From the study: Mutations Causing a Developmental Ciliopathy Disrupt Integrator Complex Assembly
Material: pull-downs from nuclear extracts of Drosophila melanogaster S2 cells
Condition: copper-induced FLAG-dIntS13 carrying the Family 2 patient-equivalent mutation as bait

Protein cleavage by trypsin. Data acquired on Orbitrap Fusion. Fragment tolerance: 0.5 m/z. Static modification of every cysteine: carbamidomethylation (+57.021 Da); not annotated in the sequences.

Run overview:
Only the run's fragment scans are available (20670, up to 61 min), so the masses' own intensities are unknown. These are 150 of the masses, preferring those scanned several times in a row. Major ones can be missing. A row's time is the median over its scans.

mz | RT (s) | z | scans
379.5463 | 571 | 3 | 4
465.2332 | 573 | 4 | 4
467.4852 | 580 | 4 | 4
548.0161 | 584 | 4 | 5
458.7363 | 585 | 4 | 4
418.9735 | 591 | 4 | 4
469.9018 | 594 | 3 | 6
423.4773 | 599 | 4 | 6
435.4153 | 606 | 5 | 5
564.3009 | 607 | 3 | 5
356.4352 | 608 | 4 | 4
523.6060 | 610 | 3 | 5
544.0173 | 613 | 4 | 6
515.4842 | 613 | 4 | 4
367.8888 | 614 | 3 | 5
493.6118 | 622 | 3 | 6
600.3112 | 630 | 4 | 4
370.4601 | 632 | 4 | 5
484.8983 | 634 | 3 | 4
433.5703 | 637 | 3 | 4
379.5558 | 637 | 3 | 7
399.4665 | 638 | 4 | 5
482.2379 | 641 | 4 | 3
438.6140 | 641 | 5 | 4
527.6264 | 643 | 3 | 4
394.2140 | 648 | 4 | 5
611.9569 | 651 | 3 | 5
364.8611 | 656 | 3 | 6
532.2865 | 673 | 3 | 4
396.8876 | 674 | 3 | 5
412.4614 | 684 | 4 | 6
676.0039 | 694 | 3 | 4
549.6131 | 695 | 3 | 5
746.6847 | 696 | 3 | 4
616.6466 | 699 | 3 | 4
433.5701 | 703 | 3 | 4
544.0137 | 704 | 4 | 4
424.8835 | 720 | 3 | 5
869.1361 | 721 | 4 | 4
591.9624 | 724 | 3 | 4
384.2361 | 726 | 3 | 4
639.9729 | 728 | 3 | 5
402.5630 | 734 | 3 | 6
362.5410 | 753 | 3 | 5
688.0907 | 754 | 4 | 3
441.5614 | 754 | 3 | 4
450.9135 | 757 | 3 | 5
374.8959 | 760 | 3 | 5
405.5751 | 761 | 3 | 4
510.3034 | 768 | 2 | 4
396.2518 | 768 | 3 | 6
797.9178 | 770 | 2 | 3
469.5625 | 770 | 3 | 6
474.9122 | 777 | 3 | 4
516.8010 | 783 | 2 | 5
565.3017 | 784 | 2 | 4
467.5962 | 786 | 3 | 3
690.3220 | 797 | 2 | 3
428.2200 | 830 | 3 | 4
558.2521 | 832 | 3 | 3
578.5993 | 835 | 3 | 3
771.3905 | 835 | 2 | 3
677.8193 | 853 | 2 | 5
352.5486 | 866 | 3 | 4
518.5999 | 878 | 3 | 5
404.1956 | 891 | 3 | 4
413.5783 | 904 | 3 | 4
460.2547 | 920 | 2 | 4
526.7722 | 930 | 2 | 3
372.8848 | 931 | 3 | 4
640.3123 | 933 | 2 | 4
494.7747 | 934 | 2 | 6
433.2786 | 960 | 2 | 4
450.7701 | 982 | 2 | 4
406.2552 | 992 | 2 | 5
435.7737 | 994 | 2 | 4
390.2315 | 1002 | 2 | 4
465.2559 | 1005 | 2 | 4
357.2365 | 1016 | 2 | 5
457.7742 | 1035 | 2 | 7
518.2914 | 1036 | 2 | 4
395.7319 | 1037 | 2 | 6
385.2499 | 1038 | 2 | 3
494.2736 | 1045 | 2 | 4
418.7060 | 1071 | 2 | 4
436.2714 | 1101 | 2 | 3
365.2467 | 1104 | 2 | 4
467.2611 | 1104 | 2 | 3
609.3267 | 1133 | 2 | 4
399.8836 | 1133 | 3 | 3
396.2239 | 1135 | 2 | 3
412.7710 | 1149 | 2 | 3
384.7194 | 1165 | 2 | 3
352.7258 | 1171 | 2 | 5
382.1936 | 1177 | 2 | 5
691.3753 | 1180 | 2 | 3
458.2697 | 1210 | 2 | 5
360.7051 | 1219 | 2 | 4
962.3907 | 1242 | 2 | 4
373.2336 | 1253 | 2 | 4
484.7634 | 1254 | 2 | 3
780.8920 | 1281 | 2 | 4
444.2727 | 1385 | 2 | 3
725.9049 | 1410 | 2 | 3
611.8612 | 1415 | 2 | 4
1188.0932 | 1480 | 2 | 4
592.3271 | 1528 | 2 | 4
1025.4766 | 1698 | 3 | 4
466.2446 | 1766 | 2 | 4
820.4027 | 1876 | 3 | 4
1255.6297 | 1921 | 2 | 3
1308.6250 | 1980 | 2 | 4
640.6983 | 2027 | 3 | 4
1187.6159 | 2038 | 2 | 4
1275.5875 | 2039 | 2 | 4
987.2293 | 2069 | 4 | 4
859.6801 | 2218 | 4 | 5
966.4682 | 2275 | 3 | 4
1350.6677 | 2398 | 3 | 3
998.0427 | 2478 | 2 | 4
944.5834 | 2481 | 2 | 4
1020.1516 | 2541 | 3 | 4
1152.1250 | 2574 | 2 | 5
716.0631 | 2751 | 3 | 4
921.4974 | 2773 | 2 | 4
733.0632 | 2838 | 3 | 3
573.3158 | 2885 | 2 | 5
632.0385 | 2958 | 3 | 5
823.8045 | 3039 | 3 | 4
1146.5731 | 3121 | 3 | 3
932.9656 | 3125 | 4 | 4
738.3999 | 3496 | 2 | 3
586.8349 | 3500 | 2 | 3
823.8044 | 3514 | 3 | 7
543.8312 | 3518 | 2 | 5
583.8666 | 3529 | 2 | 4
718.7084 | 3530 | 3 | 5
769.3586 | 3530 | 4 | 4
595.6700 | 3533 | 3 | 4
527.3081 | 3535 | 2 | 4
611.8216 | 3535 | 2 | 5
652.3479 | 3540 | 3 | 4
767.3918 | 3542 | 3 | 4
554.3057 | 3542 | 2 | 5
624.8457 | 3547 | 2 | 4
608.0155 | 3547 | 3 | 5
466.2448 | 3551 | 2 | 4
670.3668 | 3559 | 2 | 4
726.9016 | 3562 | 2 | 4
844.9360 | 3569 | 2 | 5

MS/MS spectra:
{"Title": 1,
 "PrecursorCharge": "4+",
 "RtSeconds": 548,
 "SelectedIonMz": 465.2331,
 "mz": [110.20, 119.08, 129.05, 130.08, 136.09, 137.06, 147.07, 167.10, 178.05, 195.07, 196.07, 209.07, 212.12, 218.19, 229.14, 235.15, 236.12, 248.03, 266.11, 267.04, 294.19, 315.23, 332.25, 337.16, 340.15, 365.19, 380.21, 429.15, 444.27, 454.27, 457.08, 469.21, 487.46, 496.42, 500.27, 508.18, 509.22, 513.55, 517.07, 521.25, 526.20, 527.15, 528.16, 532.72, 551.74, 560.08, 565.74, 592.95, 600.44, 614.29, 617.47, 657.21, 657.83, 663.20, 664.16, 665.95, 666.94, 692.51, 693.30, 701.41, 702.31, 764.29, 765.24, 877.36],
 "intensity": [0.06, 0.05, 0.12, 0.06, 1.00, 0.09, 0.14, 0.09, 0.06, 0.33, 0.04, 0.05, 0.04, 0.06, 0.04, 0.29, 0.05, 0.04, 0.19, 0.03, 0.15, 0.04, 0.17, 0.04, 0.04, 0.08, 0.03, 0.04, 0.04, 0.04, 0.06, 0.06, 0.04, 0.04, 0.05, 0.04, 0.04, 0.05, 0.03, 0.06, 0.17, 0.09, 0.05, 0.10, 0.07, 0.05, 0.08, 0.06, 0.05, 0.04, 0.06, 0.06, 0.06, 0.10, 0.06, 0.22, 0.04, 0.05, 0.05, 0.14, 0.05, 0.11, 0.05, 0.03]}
Peak labels: 147.07 y1 +K | 218.19 y2 +A | 469.21 y4 +HN | 526.20 y5 +G | 663.20 y6 +H | 764.29 y7 +T | 877.36 y8 +L | 665.95 y12^2 | 701.41 y13^2 +A | 532.72 y15^3 +GH | 457.08 b4 | 129.05 y1-H2O | 509.22 y5-NH3 | 235.15 a2 or y4^2 | 332.25 y3 or y6^2 | 136.09 Y immonium | 664.16 y6 iso1 | 765.24 y7 iso1
Top candidate: YVGHAPNQNLTHGHNAK
Confidence in the match: 0.99
Protein: Paired amphipathic helix protein Sin3a (Sin3A, A0A0B4K765)

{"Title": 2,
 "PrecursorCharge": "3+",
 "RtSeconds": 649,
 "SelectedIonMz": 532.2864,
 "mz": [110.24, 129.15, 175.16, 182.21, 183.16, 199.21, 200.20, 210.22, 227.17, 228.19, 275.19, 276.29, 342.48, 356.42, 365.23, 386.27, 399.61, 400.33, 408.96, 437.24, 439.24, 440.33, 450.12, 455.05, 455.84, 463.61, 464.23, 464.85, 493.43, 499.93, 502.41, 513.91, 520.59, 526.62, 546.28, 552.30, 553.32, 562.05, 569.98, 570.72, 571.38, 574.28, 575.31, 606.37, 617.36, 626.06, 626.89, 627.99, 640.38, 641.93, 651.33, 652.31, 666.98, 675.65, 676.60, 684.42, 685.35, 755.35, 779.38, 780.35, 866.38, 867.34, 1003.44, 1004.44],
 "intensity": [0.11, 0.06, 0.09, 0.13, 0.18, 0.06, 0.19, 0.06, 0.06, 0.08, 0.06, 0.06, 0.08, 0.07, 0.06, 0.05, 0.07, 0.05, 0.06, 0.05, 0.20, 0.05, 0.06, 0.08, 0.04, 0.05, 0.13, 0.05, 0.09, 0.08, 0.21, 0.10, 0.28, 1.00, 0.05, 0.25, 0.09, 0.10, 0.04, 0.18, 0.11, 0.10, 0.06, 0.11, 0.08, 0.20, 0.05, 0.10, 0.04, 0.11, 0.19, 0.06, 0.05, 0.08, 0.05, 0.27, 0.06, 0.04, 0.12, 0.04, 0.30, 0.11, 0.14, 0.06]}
Peak labels: 175.16 y1 +R | 439.24 y3 +YT | 552.30 y4 +I | 651.33 y5 +V | 779.38 y6 +Q | 866.38 y7 +S | 1003.44 y8 +H | 502.41 y8^2 | 570.72 y9^2 +H | 684.42 y11^2 +VQ | 365.23 b6^2 | 493.43 y8-H2O^2 | 437.24 b4-H2O | 574.28 b5-H2O | 399.61 b7-H2O^2 | 464.23 b8-NH3^2 or b8-H2O^2 | 526.62 precursor-H2O^3 | 440.33 y3 iso1 | 553.32 y4 iso1 | 652.31 y5 iso1 | 780.35 y6 iso1 | 867.34 y7 iso1 | 1004.44 y8 iso1
Top candidate: QVVQHHSQVIYTR
Confidence in the match: 0.99
Protein: Small ribosomal subunit protein eS25 (RpS25, P48588)

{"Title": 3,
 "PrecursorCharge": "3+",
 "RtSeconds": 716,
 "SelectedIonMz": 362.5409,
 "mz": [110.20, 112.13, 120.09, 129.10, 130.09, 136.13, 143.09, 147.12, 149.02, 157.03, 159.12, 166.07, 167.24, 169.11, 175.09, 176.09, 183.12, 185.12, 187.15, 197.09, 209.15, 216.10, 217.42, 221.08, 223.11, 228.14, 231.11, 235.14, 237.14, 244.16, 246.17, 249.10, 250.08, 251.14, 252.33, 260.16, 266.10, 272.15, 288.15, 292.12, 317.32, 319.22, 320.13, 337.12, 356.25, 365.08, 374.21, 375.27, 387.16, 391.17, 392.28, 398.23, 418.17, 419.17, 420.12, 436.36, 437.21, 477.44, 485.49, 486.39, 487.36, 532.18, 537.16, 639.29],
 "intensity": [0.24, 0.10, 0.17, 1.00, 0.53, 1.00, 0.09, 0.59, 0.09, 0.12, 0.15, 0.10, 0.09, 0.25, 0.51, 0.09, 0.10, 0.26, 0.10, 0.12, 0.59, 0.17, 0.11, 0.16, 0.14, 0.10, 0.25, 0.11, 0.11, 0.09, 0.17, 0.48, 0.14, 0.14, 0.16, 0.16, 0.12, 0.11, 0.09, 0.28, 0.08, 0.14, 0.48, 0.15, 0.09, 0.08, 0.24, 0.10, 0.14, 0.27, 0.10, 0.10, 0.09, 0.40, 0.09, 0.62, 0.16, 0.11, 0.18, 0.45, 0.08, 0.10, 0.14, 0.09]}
Peak labels: 147.12 y1 +K | 246.17 y2 +V | 317.32 y3 +A | 374.21 y4 +G | 537.16 y5 +Y | 337.12 b3 +QAH | 436.36 b4 +V | 129.10 y1-H2O | 418.17 b4-H2O | 419.17 b4-NH3 | 320.13 y9^3 or b3-NH3 | 110.20 H immonium | 136.13 Y immonium | 420.12 b4-NH3 iso1 | 437.21 b4 iso1
Top candidate: QAHVIYGAVK
Confidence in the match: 0.99
Protein: Gag protein (gag, O96739)

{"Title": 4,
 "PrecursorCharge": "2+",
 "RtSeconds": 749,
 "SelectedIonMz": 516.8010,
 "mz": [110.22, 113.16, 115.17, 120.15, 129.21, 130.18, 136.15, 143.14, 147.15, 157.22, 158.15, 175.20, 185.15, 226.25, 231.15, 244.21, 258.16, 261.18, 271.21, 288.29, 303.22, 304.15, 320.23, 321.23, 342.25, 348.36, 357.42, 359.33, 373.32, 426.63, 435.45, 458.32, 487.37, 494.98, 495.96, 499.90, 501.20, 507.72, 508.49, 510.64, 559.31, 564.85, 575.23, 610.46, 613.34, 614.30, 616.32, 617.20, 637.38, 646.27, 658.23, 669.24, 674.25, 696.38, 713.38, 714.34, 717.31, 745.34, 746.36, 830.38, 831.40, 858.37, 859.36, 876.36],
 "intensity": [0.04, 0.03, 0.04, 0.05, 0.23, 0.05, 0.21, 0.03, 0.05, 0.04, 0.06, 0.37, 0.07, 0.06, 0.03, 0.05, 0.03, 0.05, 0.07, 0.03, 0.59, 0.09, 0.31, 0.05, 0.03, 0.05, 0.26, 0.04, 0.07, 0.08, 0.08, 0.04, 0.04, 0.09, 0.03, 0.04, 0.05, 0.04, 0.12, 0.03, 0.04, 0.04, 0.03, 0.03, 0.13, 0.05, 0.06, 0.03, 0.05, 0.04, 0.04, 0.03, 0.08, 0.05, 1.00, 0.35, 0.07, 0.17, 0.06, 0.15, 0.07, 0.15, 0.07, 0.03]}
Peak labels: 175.20 y1 +R | 359.33 y3 +AL | 458.32 y4 +V | 559.31 y5 +T | 616.32 y6 +G | 713.38 y7 +P | 357.42 y7^2 | 320.23 b2 +YR | 575.23 b5 +PGT | 674.25 b6 +V | 745.34 b7 +A | 858.37 b8 +L | 342.25 y3-NH3 | 696.38 y7-NH3 | 303.22 b2-NH3 | 830.38 a8 | 617.20 y6 iso1 | 714.34 y7 iso1 | 746.36 b7 iso1 | 859.36 b8 iso1
Top candidate: YRPGTVALR
Confidence in the match: 0.99
Protein: Histone H3.3A (His3.3A, C0HL66) (or a close relative)

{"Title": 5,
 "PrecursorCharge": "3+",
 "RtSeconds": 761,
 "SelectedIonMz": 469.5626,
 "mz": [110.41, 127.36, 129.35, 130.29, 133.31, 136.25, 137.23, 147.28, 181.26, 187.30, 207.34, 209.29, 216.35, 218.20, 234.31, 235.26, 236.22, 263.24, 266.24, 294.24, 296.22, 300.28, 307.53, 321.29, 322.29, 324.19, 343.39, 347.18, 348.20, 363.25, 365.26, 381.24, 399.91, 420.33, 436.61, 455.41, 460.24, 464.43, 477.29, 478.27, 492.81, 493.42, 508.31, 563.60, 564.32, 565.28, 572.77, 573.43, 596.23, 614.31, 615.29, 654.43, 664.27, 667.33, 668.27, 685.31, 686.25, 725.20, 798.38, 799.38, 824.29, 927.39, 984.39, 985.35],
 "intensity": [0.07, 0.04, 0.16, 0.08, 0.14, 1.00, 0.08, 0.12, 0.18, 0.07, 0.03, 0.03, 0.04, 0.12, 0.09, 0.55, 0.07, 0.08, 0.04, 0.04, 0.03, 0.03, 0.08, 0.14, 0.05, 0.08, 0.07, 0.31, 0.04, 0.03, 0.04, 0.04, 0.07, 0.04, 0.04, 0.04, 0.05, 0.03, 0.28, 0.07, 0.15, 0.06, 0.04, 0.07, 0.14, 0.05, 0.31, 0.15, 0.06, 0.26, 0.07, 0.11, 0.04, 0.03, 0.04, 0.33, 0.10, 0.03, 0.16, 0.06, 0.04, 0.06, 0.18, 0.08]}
Peak labels: 147.28 y1 +K | 234.31 y2 +S | 321.29 y3 +S | 420.33 y4 +V | 477.29 y5 +G | 614.31 y6 +H | 307.53 y6^2 | 685.31 y7 +A | 343.39 y7^2 | 798.38 y8 +I | 399.91 y8^2 | 927.39 y9 +E | 464.43 y9^2 | 984.39 y10 +G | 492.81 y10^2 | 572.77 y11^2 +C | 654.43 y12^2 +Y | 263.24 b2 +VY | 460.24 y5-NH3 | 235.26 a2 | 136.25 Y immonium | 478.27 y5 iso1 | 615.29 y6 iso1 | 686.25 y7 iso1 | 799.38 y8 iso1 | 985.35 y10 iso1
Top candidate: VYCGEIAHGVSSK
Confidence in the match: 0.99
Protein: Large ribosomal subunit protein eL32 (RpL32, P04359)

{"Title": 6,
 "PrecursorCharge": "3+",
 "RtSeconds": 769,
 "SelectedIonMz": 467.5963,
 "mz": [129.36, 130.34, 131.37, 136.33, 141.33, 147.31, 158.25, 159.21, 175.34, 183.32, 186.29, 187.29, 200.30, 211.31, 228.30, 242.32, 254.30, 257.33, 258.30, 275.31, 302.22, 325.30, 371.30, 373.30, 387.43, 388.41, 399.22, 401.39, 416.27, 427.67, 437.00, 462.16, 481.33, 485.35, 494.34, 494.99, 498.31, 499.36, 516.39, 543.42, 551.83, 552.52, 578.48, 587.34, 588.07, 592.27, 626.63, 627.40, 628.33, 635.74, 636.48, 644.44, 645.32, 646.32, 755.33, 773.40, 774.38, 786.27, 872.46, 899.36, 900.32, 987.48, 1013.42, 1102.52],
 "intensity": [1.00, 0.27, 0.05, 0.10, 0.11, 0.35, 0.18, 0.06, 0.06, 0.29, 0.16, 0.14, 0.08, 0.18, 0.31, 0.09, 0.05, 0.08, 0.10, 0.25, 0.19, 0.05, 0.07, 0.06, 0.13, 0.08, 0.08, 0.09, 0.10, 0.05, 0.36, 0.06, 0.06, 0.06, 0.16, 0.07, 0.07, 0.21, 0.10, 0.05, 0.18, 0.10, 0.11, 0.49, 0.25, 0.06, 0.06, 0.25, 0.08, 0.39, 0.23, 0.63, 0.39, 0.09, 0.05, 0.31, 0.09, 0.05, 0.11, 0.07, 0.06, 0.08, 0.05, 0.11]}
Peak labels: 147.31 y1 +K | 275.31 y2 +K | 516.39 y4 +QI | 773.40 y6 +KE | 387.43 y6^2 | 872.46 y7 +V | 437.00 y7^2 | 987.48 y8 +D | 494.34 y8^2 | 1102.52 y9 +D | 551.83 y9^2 | 587.34 y10^2 +A | 644.44 y11^2 +N | 228.30 b2 +LN | 1013.42 b9 | 257.33 y2-H2O | 258.30 y2-NH3 | 371.30 y3-NH3 | 627.40 y5-H2O | 485.35 y8-H2O^2 | 578.48 y10-H2O^2 | 211.31 b2-NH3 | 200.30 a2 | 774.38 y6 iso1
Top candidate: LNADDVKEQIKK
Confidence in the match: 0.99
Protein: Small ribosomal subunit protein uS15 (RpS13, Q03334)

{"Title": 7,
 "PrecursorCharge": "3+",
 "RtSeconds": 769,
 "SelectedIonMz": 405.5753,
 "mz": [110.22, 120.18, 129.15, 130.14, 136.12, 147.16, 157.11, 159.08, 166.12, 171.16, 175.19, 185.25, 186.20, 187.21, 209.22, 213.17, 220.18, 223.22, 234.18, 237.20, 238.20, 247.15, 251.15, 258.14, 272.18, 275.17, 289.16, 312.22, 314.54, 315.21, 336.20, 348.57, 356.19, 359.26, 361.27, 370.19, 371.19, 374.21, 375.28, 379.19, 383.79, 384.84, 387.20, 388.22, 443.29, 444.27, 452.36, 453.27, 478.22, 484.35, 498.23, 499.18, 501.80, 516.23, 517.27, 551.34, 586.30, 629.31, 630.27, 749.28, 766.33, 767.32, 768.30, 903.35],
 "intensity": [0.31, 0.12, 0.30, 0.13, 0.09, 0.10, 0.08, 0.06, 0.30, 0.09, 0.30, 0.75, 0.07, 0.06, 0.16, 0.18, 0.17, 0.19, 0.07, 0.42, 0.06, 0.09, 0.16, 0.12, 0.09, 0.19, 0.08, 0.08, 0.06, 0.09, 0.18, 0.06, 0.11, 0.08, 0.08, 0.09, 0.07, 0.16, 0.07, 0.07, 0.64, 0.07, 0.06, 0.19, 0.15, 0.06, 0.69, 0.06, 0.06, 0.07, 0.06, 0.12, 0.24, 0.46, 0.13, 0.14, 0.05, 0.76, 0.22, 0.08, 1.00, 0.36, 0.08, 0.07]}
Peak labels: 175.19 y1 +R | 289.16 y2 +N | 388.22 y3 +V | 516.23 y4 +Q | 629.31 y5 +I | 315.21 y5^2 | 766.33 y6 +H | 383.79 y6^2 | 903.35 y7 +H | 452.36 y7^2 | 501.80 y8^2 +V | 551.34 y9^2 +V | 213.17 b2 +LV | 312.22 b3 +V | 586.30 b5 +HH | 157.11 y1-H2O | 272.18 y2-NH3 | 370.19 y3-H2O | 498.23 y4-H2O | 499.18 y4-NH3 | 185.25 a2 | 110.22 H immonium | 517.27 y4 iso1 | 630.27 y5 iso1 | 767.32 y6 iso1
Top candidate: LVVHHIQVNR
Confidence in the match: 0.99
Protein: Large ribosomal subunit protein uL22 (RpL17, Q9W3W8)

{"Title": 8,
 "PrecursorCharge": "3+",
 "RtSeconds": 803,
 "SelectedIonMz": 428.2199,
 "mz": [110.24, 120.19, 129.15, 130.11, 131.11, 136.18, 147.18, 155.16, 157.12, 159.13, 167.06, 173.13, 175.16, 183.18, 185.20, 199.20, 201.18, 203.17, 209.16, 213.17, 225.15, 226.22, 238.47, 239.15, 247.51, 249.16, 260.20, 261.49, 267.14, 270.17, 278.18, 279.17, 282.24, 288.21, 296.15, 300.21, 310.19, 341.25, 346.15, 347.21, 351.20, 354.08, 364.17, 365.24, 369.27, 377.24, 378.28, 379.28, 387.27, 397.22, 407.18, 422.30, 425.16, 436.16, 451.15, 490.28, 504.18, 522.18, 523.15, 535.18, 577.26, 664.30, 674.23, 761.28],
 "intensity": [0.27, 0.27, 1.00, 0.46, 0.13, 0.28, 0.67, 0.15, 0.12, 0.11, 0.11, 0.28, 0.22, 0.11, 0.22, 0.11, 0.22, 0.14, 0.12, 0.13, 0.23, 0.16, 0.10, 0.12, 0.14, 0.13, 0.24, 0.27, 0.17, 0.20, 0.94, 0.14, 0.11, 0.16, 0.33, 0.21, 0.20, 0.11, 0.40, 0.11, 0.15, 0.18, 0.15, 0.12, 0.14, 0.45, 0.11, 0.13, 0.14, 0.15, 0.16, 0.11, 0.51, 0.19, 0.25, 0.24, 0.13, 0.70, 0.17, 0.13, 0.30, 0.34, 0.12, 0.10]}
Peak labels: 147.18 y1 +K | 278.18 y2 +M | 377.24 y3 +V | 490.28 y4 +L | 577.26 y5 +S | 664.30 y6 +S | 159.13 b2 +AS | 296.15 b3 +H | 425.16 b4 +E | 213.17 b4^2 | 522.18 b5 +P | 310.19 b6^2 +P | 129.15 y1-H2O | 407.18 b4-H2O | 504.18 b5-H2O | 378.28 y3 iso1 | 523.15 b5 iso1
Top candidate: ASHEPPSSLVMK
Confidence in the match: 0.99
Protein: Lamin Dm0 (Lam, P08928)

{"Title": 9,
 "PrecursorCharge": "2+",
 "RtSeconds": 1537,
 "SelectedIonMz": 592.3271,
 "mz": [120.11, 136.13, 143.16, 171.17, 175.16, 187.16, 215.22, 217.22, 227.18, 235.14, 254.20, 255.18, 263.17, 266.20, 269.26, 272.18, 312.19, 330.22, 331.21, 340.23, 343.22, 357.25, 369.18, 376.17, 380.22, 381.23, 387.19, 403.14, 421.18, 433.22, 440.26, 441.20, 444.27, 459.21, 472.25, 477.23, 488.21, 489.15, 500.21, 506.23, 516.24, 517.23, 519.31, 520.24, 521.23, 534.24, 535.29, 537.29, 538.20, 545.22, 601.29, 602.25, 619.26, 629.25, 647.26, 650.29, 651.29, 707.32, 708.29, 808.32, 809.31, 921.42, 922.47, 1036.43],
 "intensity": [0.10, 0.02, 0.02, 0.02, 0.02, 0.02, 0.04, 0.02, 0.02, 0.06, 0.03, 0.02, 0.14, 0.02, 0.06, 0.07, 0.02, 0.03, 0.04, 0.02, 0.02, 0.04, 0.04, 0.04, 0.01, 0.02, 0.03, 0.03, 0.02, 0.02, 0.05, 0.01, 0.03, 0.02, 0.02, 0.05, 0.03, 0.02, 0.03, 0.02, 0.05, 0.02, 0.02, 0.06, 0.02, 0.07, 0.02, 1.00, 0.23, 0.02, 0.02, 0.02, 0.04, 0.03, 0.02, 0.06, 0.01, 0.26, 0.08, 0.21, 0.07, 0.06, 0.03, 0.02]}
Peak labels: 175.16 y1 +R | 272.18 y2 +P | 343.22 y3 +A | 440.26 y4 +P | 537.29 y5 +P | 269.26 y5^2 | 650.29 y6 +I | 707.32 y7 +G | 808.32 y8 +T | 263.17 b2 +FD | 376.17 b3 +L | 477.23 b4 +T | 534.24 b5 +G | 647.26 b6 +I | 254.20 y2-H2O | 520.24 y5-NH3 | 459.21 b4-H2O | 516.24 b5-H2O | 629.25 b6-H2O | 235.14 a2 | 506.23 a5 | 441.20 y4 iso1 | 517.23 b5-H2O iso1 | 521.23 y5-NH3 iso1 | 535.29 b5 iso1 | 538.20 y5 iso1 | 651.29 y6 iso1 | 708.29 y7 iso1 | 809.31 y8 iso1
Top candidate: FDLTGIPPAPR
Confidence in the match: 0.99
Protein: Endoplasmic reticulum chaperone BiP (Hsc70-3, P29844) (or a close relative)

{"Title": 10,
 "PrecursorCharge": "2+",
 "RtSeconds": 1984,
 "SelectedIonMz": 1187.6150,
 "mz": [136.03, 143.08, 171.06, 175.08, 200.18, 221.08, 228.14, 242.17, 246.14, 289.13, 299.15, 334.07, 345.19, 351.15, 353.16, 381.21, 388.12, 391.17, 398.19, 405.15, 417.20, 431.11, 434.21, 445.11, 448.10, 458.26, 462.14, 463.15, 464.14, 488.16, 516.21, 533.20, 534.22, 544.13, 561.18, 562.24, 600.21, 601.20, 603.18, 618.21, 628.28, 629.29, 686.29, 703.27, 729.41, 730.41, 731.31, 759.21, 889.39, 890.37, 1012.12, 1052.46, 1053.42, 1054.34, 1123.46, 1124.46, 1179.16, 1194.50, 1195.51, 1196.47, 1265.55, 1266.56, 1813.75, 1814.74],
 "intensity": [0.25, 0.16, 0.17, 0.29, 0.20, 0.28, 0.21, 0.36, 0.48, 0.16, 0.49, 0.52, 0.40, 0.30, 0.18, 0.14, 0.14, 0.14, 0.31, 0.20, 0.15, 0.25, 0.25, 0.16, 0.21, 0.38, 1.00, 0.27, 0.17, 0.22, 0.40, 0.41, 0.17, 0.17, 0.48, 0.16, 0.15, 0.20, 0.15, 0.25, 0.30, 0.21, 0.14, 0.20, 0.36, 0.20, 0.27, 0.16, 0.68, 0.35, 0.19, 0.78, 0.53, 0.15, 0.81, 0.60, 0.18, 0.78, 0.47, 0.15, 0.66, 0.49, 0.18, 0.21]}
Peak labels: 175.08 y1 +R | 246.14 y2 +A | 345.19 y3 +V | 458.26 y4 +L | 628.28 y6 +GL | 729.41 y7 +T | 889.39 y8 +C | 1052.46 y9 +Y | 1123.46 y10 +A | 1194.50 y11 +A | 1265.55 y12 +A | 1813.75 y17 | 221.08 b2 +YG | 334.07 b3 +I | 462.14 b4 +Q | 561.18 b5 +V | 618.21 b6 +G | 731.31 b7 +L | 228.14 y2-H2O | 1012.12 y19-H2O^2 | 445.11 b4-NH3 | 544.13 b5-NH3 | 600.21 b6-H2O | 601.20 b6-NH3 | 434.21 a4 | 533.20 a5 | 703.27 a7 | 463.15 b4 iso1 | 562.24 b5 iso1 | 730.41 y7 iso1 | 890.37 y8 iso1 | 1053.42 y9 iso1 | 1124.46 y10 iso1 | 1195.51 y11 iso1 | 1266.56 y12 iso1 | 1814.74 y17 iso1
Top candidate: YGIQVGLTNYAAAYCTGLLVAR
Confidence in the match: 0.99
Protein: Large ribosomal subunit protein uL18 (RpL5, Q9W5R8)

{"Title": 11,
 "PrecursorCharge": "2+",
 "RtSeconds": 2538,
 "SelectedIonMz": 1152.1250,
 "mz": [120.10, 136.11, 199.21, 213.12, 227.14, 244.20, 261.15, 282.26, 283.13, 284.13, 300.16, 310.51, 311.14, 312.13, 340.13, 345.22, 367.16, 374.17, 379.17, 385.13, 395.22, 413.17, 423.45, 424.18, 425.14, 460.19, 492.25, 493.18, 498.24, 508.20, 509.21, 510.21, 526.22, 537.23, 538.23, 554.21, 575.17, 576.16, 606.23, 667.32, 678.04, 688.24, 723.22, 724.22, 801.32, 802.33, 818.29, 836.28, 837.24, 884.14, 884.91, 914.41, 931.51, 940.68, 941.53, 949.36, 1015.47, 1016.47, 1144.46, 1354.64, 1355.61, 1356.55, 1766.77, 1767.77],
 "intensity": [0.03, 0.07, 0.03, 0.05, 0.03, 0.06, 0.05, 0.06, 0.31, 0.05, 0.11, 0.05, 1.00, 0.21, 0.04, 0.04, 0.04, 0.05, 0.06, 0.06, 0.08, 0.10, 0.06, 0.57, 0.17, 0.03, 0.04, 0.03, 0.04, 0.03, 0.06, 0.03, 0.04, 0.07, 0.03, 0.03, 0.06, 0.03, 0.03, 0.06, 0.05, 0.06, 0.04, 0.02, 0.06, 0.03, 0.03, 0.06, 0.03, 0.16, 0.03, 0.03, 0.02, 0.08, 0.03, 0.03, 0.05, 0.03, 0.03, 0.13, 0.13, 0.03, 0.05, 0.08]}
Peak labels: 244.20 y2 +PK | 345.22 y3 +T | 460.19 y4 +D | 575.17 y5 +D | 688.24 y6 +I | 801.32 y7 +L | 914.41 y8 +L | 1015.47 y9 +T | 1144.46 y10 +E | 1354.64 y12 +PL | 678.04 y12^2 | 1766.77 y16 | 884.14 y16^2 | 940.68 y17^2 +L | 311.14 b2 +YF | 424.18 b3 +I | 537.23 b4 +L | 836.28 b7 +PDS | 949.36 b8 +L | 227.14 y2-NH3 | 818.29 b7-H2O | 283.13 a2 | 509.21 a4 | 606.23 a5 | 120.10 F immonium | 425.14 b3 iso1 | 538.23 b4 iso1 | 802.33 y7 iso1 | 837.24 b7 iso1 | 1016.47 y9 iso1 | 1355.61 y12 iso1
Top candidate: YFILPDSLPLETLLIDDTPK
Confidence in the match: 0.99
Protein: Probable small nuclear ribonucleoprotein Sm D1 (SmD1, Q9VU02)

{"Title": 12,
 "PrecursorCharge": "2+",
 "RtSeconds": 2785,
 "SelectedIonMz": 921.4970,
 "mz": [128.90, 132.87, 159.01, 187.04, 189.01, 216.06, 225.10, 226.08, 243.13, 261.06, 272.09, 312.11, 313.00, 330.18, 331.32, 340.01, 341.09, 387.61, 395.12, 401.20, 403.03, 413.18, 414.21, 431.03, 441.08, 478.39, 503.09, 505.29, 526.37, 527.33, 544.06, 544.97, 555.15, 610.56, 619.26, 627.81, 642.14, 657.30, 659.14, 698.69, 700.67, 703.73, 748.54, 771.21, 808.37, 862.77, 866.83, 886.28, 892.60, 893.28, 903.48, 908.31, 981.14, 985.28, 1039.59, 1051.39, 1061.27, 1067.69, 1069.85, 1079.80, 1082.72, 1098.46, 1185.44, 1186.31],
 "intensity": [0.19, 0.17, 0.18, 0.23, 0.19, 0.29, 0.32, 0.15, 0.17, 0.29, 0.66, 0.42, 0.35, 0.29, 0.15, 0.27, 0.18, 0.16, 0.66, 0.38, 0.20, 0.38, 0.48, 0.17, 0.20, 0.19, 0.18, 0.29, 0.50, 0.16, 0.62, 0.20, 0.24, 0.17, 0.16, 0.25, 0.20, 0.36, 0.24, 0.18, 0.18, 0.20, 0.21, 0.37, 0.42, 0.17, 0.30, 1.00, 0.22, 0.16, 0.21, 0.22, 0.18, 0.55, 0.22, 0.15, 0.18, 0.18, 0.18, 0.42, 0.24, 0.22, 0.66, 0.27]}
Peak labels: 272.09 y2 +PR | 401.20 y3 +E | 642.14 y5 +LQ | 771.21 y6 +E | 886.28 y7 +D | 985.28 y8 +V | 1098.46 y9 +L | 1185.44 y10 +S | 243.13 b2 +[Acetyl]-SL | 330.18 b3 +S | 431.03 b4 +T | 544.06 b5 +L | 657.30 b6 +L | 225.10 b2-H2O | 312.11 b3-H2O | 413.18 b4-H2O | 403.03 a4 | 544.97 b5 iso1 | 1186.31 y10 iso1
Top candidate: [Acetyl]-SLSTLLSLVDELQEPR
Confidence in the match: 0.99
Protein: Heat shock protein 26 (Hsp26, P02517)

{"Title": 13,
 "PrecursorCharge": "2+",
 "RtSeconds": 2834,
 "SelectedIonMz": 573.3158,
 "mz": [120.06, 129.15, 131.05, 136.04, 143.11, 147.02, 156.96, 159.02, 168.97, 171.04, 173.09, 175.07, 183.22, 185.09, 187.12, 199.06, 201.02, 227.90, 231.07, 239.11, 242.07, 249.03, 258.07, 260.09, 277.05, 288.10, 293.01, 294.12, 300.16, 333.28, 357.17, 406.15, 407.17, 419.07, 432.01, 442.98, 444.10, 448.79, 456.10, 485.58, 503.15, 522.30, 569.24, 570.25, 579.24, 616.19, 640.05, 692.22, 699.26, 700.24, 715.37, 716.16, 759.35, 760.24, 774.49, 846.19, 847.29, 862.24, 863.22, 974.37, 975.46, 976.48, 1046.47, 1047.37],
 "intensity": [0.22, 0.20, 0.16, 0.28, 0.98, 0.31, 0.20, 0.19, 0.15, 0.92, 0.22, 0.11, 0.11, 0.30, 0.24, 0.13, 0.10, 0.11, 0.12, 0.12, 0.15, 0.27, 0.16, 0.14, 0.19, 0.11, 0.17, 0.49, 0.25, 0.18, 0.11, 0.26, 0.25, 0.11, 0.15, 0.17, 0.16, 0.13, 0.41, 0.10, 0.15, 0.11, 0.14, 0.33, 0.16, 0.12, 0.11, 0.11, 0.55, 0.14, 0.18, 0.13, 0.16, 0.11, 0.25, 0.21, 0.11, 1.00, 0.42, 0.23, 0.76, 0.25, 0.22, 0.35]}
Peak labels: 147.02 y1 +K | 294.12 y2 +F | 407.17 y3 +L | 570.25 y4 +Y | 699.26 y5 +E | 862.24 y6 +Y | 975.46 y7 +I | 1046.47 y8 +A | 171.04 b2 +VA | 277.05 y2-NH3 | 143.11 a2 | 120.06 F immonium | 136.04 Y immonium | 700.24 y5 iso1 | 863.22 y6 iso1 | 976.48 y7 iso1
Top candidate: VAIYEYLFK
Confidence in the match: 0.99
Protein: Small ribosomal subunit protein eS10B (RpS10b, Q9VWG3) (or a close relative)

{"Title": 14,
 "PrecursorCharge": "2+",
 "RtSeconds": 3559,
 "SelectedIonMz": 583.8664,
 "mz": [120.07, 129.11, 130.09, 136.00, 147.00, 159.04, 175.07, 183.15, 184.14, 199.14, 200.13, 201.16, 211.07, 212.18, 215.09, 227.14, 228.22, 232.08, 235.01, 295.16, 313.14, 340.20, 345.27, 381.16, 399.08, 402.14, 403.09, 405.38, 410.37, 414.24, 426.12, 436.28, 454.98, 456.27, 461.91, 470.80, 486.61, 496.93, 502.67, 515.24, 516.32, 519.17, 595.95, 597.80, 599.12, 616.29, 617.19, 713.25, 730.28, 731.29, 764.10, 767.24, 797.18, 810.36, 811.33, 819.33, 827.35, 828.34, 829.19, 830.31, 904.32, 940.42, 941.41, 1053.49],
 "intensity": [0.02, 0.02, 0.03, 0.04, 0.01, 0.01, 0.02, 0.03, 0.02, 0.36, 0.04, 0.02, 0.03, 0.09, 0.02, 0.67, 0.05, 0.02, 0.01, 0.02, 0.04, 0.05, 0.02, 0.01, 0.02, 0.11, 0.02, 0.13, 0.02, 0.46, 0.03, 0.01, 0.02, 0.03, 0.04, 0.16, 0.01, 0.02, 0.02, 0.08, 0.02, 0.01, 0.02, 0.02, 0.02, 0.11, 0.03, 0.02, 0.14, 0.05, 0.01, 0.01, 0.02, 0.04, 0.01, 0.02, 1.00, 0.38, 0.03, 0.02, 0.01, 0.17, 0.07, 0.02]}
Peak labels: 175.07 y1 +R | 232.08 y2 +G | 402.14 y4 +GL | 515.24 y5 +L | 616.29 y6 +T | 730.28 y7 +N | 827.35 y8 +P | 414.24 y8^2 | 940.42 y9 +L | 470.80 y9^2 | 227.14 b2 +LL | 340.20 b3 +L | 810.36 y8-NH3 | 405.38 y8-H2O^2 | 199.14 a2 | 403.09 y4 iso1 | 516.32 y5 iso1 | 617.19 y6 iso1 | 731.29 y7 iso1 | 811.33 y8-NH3 iso1 | 828.34 y8 iso1 | 941.41 y9 iso1
Top candidate: LLLPNTLGLGR
Confidence in the match: 0.99
Protein: Heat shock protein 27 (Hsp27, P02518)

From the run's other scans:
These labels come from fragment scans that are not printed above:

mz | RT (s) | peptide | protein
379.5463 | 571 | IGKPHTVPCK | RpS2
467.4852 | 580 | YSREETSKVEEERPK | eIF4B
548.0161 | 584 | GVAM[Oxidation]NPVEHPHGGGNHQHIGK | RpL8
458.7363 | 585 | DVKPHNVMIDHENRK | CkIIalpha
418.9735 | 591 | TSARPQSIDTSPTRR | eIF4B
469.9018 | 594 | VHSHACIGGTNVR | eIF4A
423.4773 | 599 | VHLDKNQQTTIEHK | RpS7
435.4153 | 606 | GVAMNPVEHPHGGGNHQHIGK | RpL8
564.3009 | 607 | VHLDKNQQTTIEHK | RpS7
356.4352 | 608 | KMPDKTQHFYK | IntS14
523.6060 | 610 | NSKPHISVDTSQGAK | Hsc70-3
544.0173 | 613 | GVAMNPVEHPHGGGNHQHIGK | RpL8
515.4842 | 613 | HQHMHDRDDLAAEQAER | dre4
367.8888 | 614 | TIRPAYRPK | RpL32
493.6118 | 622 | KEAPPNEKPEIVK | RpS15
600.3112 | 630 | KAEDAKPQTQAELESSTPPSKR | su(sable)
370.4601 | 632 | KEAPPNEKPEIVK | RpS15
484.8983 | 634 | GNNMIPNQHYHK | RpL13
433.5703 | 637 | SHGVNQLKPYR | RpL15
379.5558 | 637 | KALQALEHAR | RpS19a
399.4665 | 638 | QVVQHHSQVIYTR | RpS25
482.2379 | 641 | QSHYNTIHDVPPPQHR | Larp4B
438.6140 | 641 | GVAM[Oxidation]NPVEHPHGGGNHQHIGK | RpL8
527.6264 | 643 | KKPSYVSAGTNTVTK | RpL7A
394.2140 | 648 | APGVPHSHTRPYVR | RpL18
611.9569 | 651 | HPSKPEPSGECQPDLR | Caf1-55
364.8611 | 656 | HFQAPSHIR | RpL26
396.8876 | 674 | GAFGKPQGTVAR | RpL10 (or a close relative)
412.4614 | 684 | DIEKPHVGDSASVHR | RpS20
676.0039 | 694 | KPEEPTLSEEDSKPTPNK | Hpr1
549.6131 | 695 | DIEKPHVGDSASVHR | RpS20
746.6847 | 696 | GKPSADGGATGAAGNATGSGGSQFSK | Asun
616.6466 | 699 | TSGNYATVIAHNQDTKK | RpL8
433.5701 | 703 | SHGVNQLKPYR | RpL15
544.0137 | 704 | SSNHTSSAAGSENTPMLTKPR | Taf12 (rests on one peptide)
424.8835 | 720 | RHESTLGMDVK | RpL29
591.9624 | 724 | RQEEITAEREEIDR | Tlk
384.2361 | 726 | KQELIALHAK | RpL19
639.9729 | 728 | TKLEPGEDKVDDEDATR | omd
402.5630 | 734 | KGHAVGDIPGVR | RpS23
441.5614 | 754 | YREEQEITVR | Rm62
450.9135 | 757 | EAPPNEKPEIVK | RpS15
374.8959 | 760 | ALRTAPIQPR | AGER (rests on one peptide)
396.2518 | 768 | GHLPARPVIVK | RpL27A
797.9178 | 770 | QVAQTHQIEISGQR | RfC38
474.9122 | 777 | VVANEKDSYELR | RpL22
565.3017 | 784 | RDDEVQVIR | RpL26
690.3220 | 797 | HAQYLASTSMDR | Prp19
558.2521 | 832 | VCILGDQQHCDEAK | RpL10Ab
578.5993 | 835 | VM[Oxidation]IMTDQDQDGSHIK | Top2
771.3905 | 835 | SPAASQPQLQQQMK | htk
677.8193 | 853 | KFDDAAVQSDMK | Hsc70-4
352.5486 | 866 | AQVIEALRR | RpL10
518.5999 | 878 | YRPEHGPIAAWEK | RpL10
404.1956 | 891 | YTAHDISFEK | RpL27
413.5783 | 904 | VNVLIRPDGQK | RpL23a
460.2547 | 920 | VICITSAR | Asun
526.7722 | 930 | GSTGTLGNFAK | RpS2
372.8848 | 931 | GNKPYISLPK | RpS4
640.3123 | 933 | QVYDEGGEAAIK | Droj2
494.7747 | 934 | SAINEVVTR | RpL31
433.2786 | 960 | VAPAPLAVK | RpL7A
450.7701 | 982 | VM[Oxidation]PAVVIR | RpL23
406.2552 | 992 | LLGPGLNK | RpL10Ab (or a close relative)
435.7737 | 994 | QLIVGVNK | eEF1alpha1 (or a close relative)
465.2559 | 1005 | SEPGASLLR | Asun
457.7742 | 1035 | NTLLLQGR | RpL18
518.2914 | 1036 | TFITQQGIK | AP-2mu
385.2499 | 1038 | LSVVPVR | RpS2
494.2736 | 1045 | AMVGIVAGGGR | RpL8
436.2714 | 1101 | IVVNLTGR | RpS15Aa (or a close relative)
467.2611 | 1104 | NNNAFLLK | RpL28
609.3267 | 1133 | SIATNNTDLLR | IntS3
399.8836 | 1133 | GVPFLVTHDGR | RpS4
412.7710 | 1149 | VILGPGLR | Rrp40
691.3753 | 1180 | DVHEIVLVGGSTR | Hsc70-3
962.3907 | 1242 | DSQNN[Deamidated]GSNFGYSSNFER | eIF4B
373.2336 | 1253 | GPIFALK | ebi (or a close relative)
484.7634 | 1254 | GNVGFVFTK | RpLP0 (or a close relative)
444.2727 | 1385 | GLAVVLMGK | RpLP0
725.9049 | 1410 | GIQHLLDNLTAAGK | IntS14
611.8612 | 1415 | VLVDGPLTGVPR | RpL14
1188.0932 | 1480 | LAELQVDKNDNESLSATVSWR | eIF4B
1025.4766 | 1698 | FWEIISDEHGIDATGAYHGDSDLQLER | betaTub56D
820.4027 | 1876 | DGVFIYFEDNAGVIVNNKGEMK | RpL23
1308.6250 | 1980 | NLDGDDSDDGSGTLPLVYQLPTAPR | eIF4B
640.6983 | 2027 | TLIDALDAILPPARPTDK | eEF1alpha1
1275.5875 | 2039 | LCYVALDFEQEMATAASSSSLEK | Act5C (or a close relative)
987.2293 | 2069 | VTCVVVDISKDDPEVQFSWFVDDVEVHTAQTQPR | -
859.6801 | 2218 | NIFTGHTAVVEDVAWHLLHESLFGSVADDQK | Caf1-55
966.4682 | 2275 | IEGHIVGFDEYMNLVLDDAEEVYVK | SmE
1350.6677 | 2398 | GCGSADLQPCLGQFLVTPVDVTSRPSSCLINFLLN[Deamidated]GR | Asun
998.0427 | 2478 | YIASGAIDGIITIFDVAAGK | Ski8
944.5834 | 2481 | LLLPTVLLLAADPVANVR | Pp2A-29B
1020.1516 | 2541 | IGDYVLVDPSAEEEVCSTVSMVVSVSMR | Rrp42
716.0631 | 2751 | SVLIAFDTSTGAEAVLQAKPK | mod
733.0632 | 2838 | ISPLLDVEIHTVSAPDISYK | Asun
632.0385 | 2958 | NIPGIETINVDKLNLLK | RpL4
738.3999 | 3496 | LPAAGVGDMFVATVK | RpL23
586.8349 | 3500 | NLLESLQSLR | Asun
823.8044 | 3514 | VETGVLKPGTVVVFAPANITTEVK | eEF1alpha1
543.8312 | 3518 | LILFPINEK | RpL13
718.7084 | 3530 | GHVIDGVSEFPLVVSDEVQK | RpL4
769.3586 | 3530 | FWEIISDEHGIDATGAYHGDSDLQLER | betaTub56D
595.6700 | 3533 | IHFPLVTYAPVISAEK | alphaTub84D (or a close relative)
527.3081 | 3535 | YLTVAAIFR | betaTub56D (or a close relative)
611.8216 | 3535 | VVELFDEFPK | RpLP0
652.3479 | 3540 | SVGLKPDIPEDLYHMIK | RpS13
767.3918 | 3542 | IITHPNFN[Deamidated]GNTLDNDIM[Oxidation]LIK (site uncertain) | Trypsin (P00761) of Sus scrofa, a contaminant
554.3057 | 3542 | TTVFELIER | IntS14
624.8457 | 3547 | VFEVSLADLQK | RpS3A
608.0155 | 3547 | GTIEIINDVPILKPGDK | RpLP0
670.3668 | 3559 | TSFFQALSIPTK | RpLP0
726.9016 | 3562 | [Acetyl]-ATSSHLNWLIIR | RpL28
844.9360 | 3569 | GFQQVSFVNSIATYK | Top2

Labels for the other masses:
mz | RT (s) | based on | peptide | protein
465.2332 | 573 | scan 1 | YVGHAPNQNLTHGHNAK | Sin3A
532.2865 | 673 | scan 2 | QVVQHHSQVIYTR | RpS25
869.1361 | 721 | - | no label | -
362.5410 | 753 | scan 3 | QAHVIYGAVK | gag
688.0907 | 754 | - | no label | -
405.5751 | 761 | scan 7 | LVVHHIQVNR | RpL17
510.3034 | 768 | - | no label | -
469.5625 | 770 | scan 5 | VYCGEIAHGVSSK | RpL32
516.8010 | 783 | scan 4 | YRPGTVALR | His3.3A (or a close relative)
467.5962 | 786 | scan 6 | LNADDVKEQIKK | RpS13
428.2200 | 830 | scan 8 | ASHEPPSSLVMK | Lam
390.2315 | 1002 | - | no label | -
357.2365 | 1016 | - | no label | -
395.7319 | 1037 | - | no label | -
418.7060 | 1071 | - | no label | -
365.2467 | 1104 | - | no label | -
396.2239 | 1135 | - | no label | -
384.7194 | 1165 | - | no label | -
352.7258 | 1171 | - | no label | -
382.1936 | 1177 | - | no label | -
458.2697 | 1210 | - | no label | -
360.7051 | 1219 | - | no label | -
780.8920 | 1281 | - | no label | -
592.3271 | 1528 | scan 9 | FDLTGIPPAPR | Hsc70-3 (or a close relative)
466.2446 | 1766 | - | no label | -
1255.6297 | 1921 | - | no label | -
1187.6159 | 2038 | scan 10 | YGIQVGLTNYAAAYCTGLLVAR | RpL5
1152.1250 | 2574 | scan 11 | YFILPDSLPLETLLIDDTPK | SmD1
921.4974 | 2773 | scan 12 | [Acetyl]-SLSTLLSLVDELQEPR | Hsp26
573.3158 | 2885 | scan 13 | VAIYEYLFK | RpS10b (or a close relative)
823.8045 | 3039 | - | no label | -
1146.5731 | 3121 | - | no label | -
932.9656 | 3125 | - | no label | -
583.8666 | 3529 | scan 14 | LLLPNTLGLGR | Hsp27
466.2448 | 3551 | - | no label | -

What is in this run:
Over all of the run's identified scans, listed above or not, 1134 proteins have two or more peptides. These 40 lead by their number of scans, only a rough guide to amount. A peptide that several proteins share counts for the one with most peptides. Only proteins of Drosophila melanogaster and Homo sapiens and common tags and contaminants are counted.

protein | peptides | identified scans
Protein asunder (Asun, Q9VEX5) | 46 | 171
DNA topoisomerase 2 (Top2, P15348) | 66 | 149
Eukaryotic initiation factor 4B (eIF4B, Q7PLL3) | 30 | 142
Heat shock 70 kDa protein cognate 4 (Hsc70-4, P11147) | 38 | 113
Tubulin beta-1 chain (betaTub56D, Q24560) | 24 | 104
Tubulin alpha-3 chain (alphaTub84D, P06605) (or a close relative) | 23 | 102
Elongation factor 1-alpha 1 (eEF1alpha1, P08736) | 16 | 86
FACT complex subunit spt16 (dre4, Q8IRG6) | 46 | 84
Integrator complex subunit 14 (IntS14, Q9VPY0) | 34 | 84
Endoplasmic reticulum chaperone BiP (Hsc70-3, P29844) | 30 | 76
Integrator complex subunit 1 (IntS1, Q9W1C5) | 47 | 72
Cytokine-like nuclear factor N-PAC (Ndf, Q8T079) | 27 | 72
Paired amphipathic helix protein Sin3a (Sin3A, A0A0B4K765) | 45 | 71
FACT complex subunit Ssrp1 (Ssrp, Q05344) | 30 | 67
Eukaryotic translation initiation factor 4G1, isoform A (eIF4G1, O61380) | 44 | 64
Integrator complex subunit 3 (IntS3, Q7PLS8) | 42 | 64
Histone H2A (His2A, P84051) | 8 | 61
Eukaryotic initiation factor 4A (eIF4A, Q02748) | 27 | 60
U5 small nuclear ribonucleoprotein 200 kDa helicase (Brr2, Q9VUV9) | 44 | 59
Large ribosomal subunit protein eL14 (RpL14, P55841) | 9 | 59
Large ribosomal subunit protein uL1 (RpL10Ab, Q9VTP4) | 15 | 58
Large ribosomal subunit protein uL2 (RpL8, Q9V3G1) | 12 | 57
Large ribosomal subunit protein eL8 (RpL7A, P46223) | 17 | 56
Pre-mRNA-processing-splicing factor 8 (Prp8, A1Z8U0) | 42 | 55
Chromatin assembly factor 1 p55 subunit (Caf1-55, Q24572) | 21 | 55
Large ribosomal subunit protein uL4 (RpL4, P09180) | 18 | 55
Large ribosomal subunit protein uL10 (RpLP0, P19889) | 15 | 55
F-box-like/WD repeat-containing protein ebi (ebi, Q95RJ9) | 17 | 54
non-specific serine/threonine protein kinase (Tlk, B7Z126) | 20 | 53
Small ribosomal subunit protein uS5 (RpS2, P31009) | 14 | 53
Integrator complex subunit 2 (IntS2, Q9VX31) | 32 | 52
ATP-dependent RNA helicase p62 (Rm62, P19109) | 29 | 51
Homeotic protein female sterile (fs(1)h, P13709) | 28 | 51
Histone H4 (His4, P84040) (or a close relative) | 8 | 51
E3 SUMO-protein ligase RanBP2 (Nup358, A0A0B4K7J2) | 39 | 50
Uncharacterized protein, isoform B (Dmel\CG10600, B7YZX6) | 27 | 49
Replication factor C subunit 3 (RfC38, Q7KLW6) | 24 | 49
Integrator complex subunit 10 (IntS10, Q9VZM7) | 22 | 49
Actin-5C (Act5C, P10987) | 15 | 49
Integrator complex subunit 4 (IntS4, Q9W3E1) | 29 | 48

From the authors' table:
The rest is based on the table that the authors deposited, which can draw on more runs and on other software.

**Integrator co-purification with a second disease-mutant versus wild-type FLAG-IntS13 in Drosophila S2 cells**

IntS13 (Asunder in flies) is a subunit of the Integrator complex, which regulates RNA polymerase II transcription termination. A second patient-derived INTS13 mutation, linked to a recessive ciliopathy, was modelled in the fly orthologue. It was expressed as a copper-inducible FLAG-tagged protein in S2 cells. Nuclear anti-FLAG purifications from this line were compared with those from cells expressing wild-type FLAG-IntS13.

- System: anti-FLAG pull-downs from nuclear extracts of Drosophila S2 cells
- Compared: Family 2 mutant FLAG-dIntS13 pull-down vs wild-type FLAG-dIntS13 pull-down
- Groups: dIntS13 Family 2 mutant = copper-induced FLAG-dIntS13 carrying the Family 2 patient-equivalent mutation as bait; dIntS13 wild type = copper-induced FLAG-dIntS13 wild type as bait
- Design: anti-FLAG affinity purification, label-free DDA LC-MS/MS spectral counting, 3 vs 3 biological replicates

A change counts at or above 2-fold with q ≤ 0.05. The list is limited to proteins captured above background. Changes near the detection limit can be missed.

Of 1511 proteins tested, none was higher and 8 lower in “dIntS13 Family 2 mutant” than in “dIntS13 wild type”.

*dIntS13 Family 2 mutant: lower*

| gene | name | fold | same direction in | q |
| --- | --- | --- | --- | --- |
| IntS11 | Integrator complex subunit 11 | 2.6x | 3/3 | 0.03 |
| IntS4 | Integrator complex subunit 4 | 2.5x | 3/3 | 0.03 |
| Hsp27 | Heat shock protein 27 | 2.3x | 3/3 | 0.03 |
| IntS2 | Integrator complex subunit 2 | 2.3x | 3/3 | 0.03 |
| defl | Integrator complex subunit 7 | 2.3x | 3/3 | 0.03 |
| IntS9 | Integrator complex subunit 9 | 2.2x | 3/3 | 0.03 |
| IntS3 | Integrator complex subunit 3 | 2.1x | 3/3 | 0.03 |

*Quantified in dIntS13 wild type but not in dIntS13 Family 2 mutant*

| gene name | name | replicates detected |
| --- | --- | --- |
| Dis3-RA | FI19082p1 | 3/3 |

Fewer proteins fall and by smaller margins than would be expected for complete loss of the complex. Those reduced include the cleavage-module subunits IntS4, IntS9 and IntS11, together with IntS2, IntS3 and IntS7, the last listed under its fly name defl. This pattern fits a partial weakening of Integrator assembly by this mutation.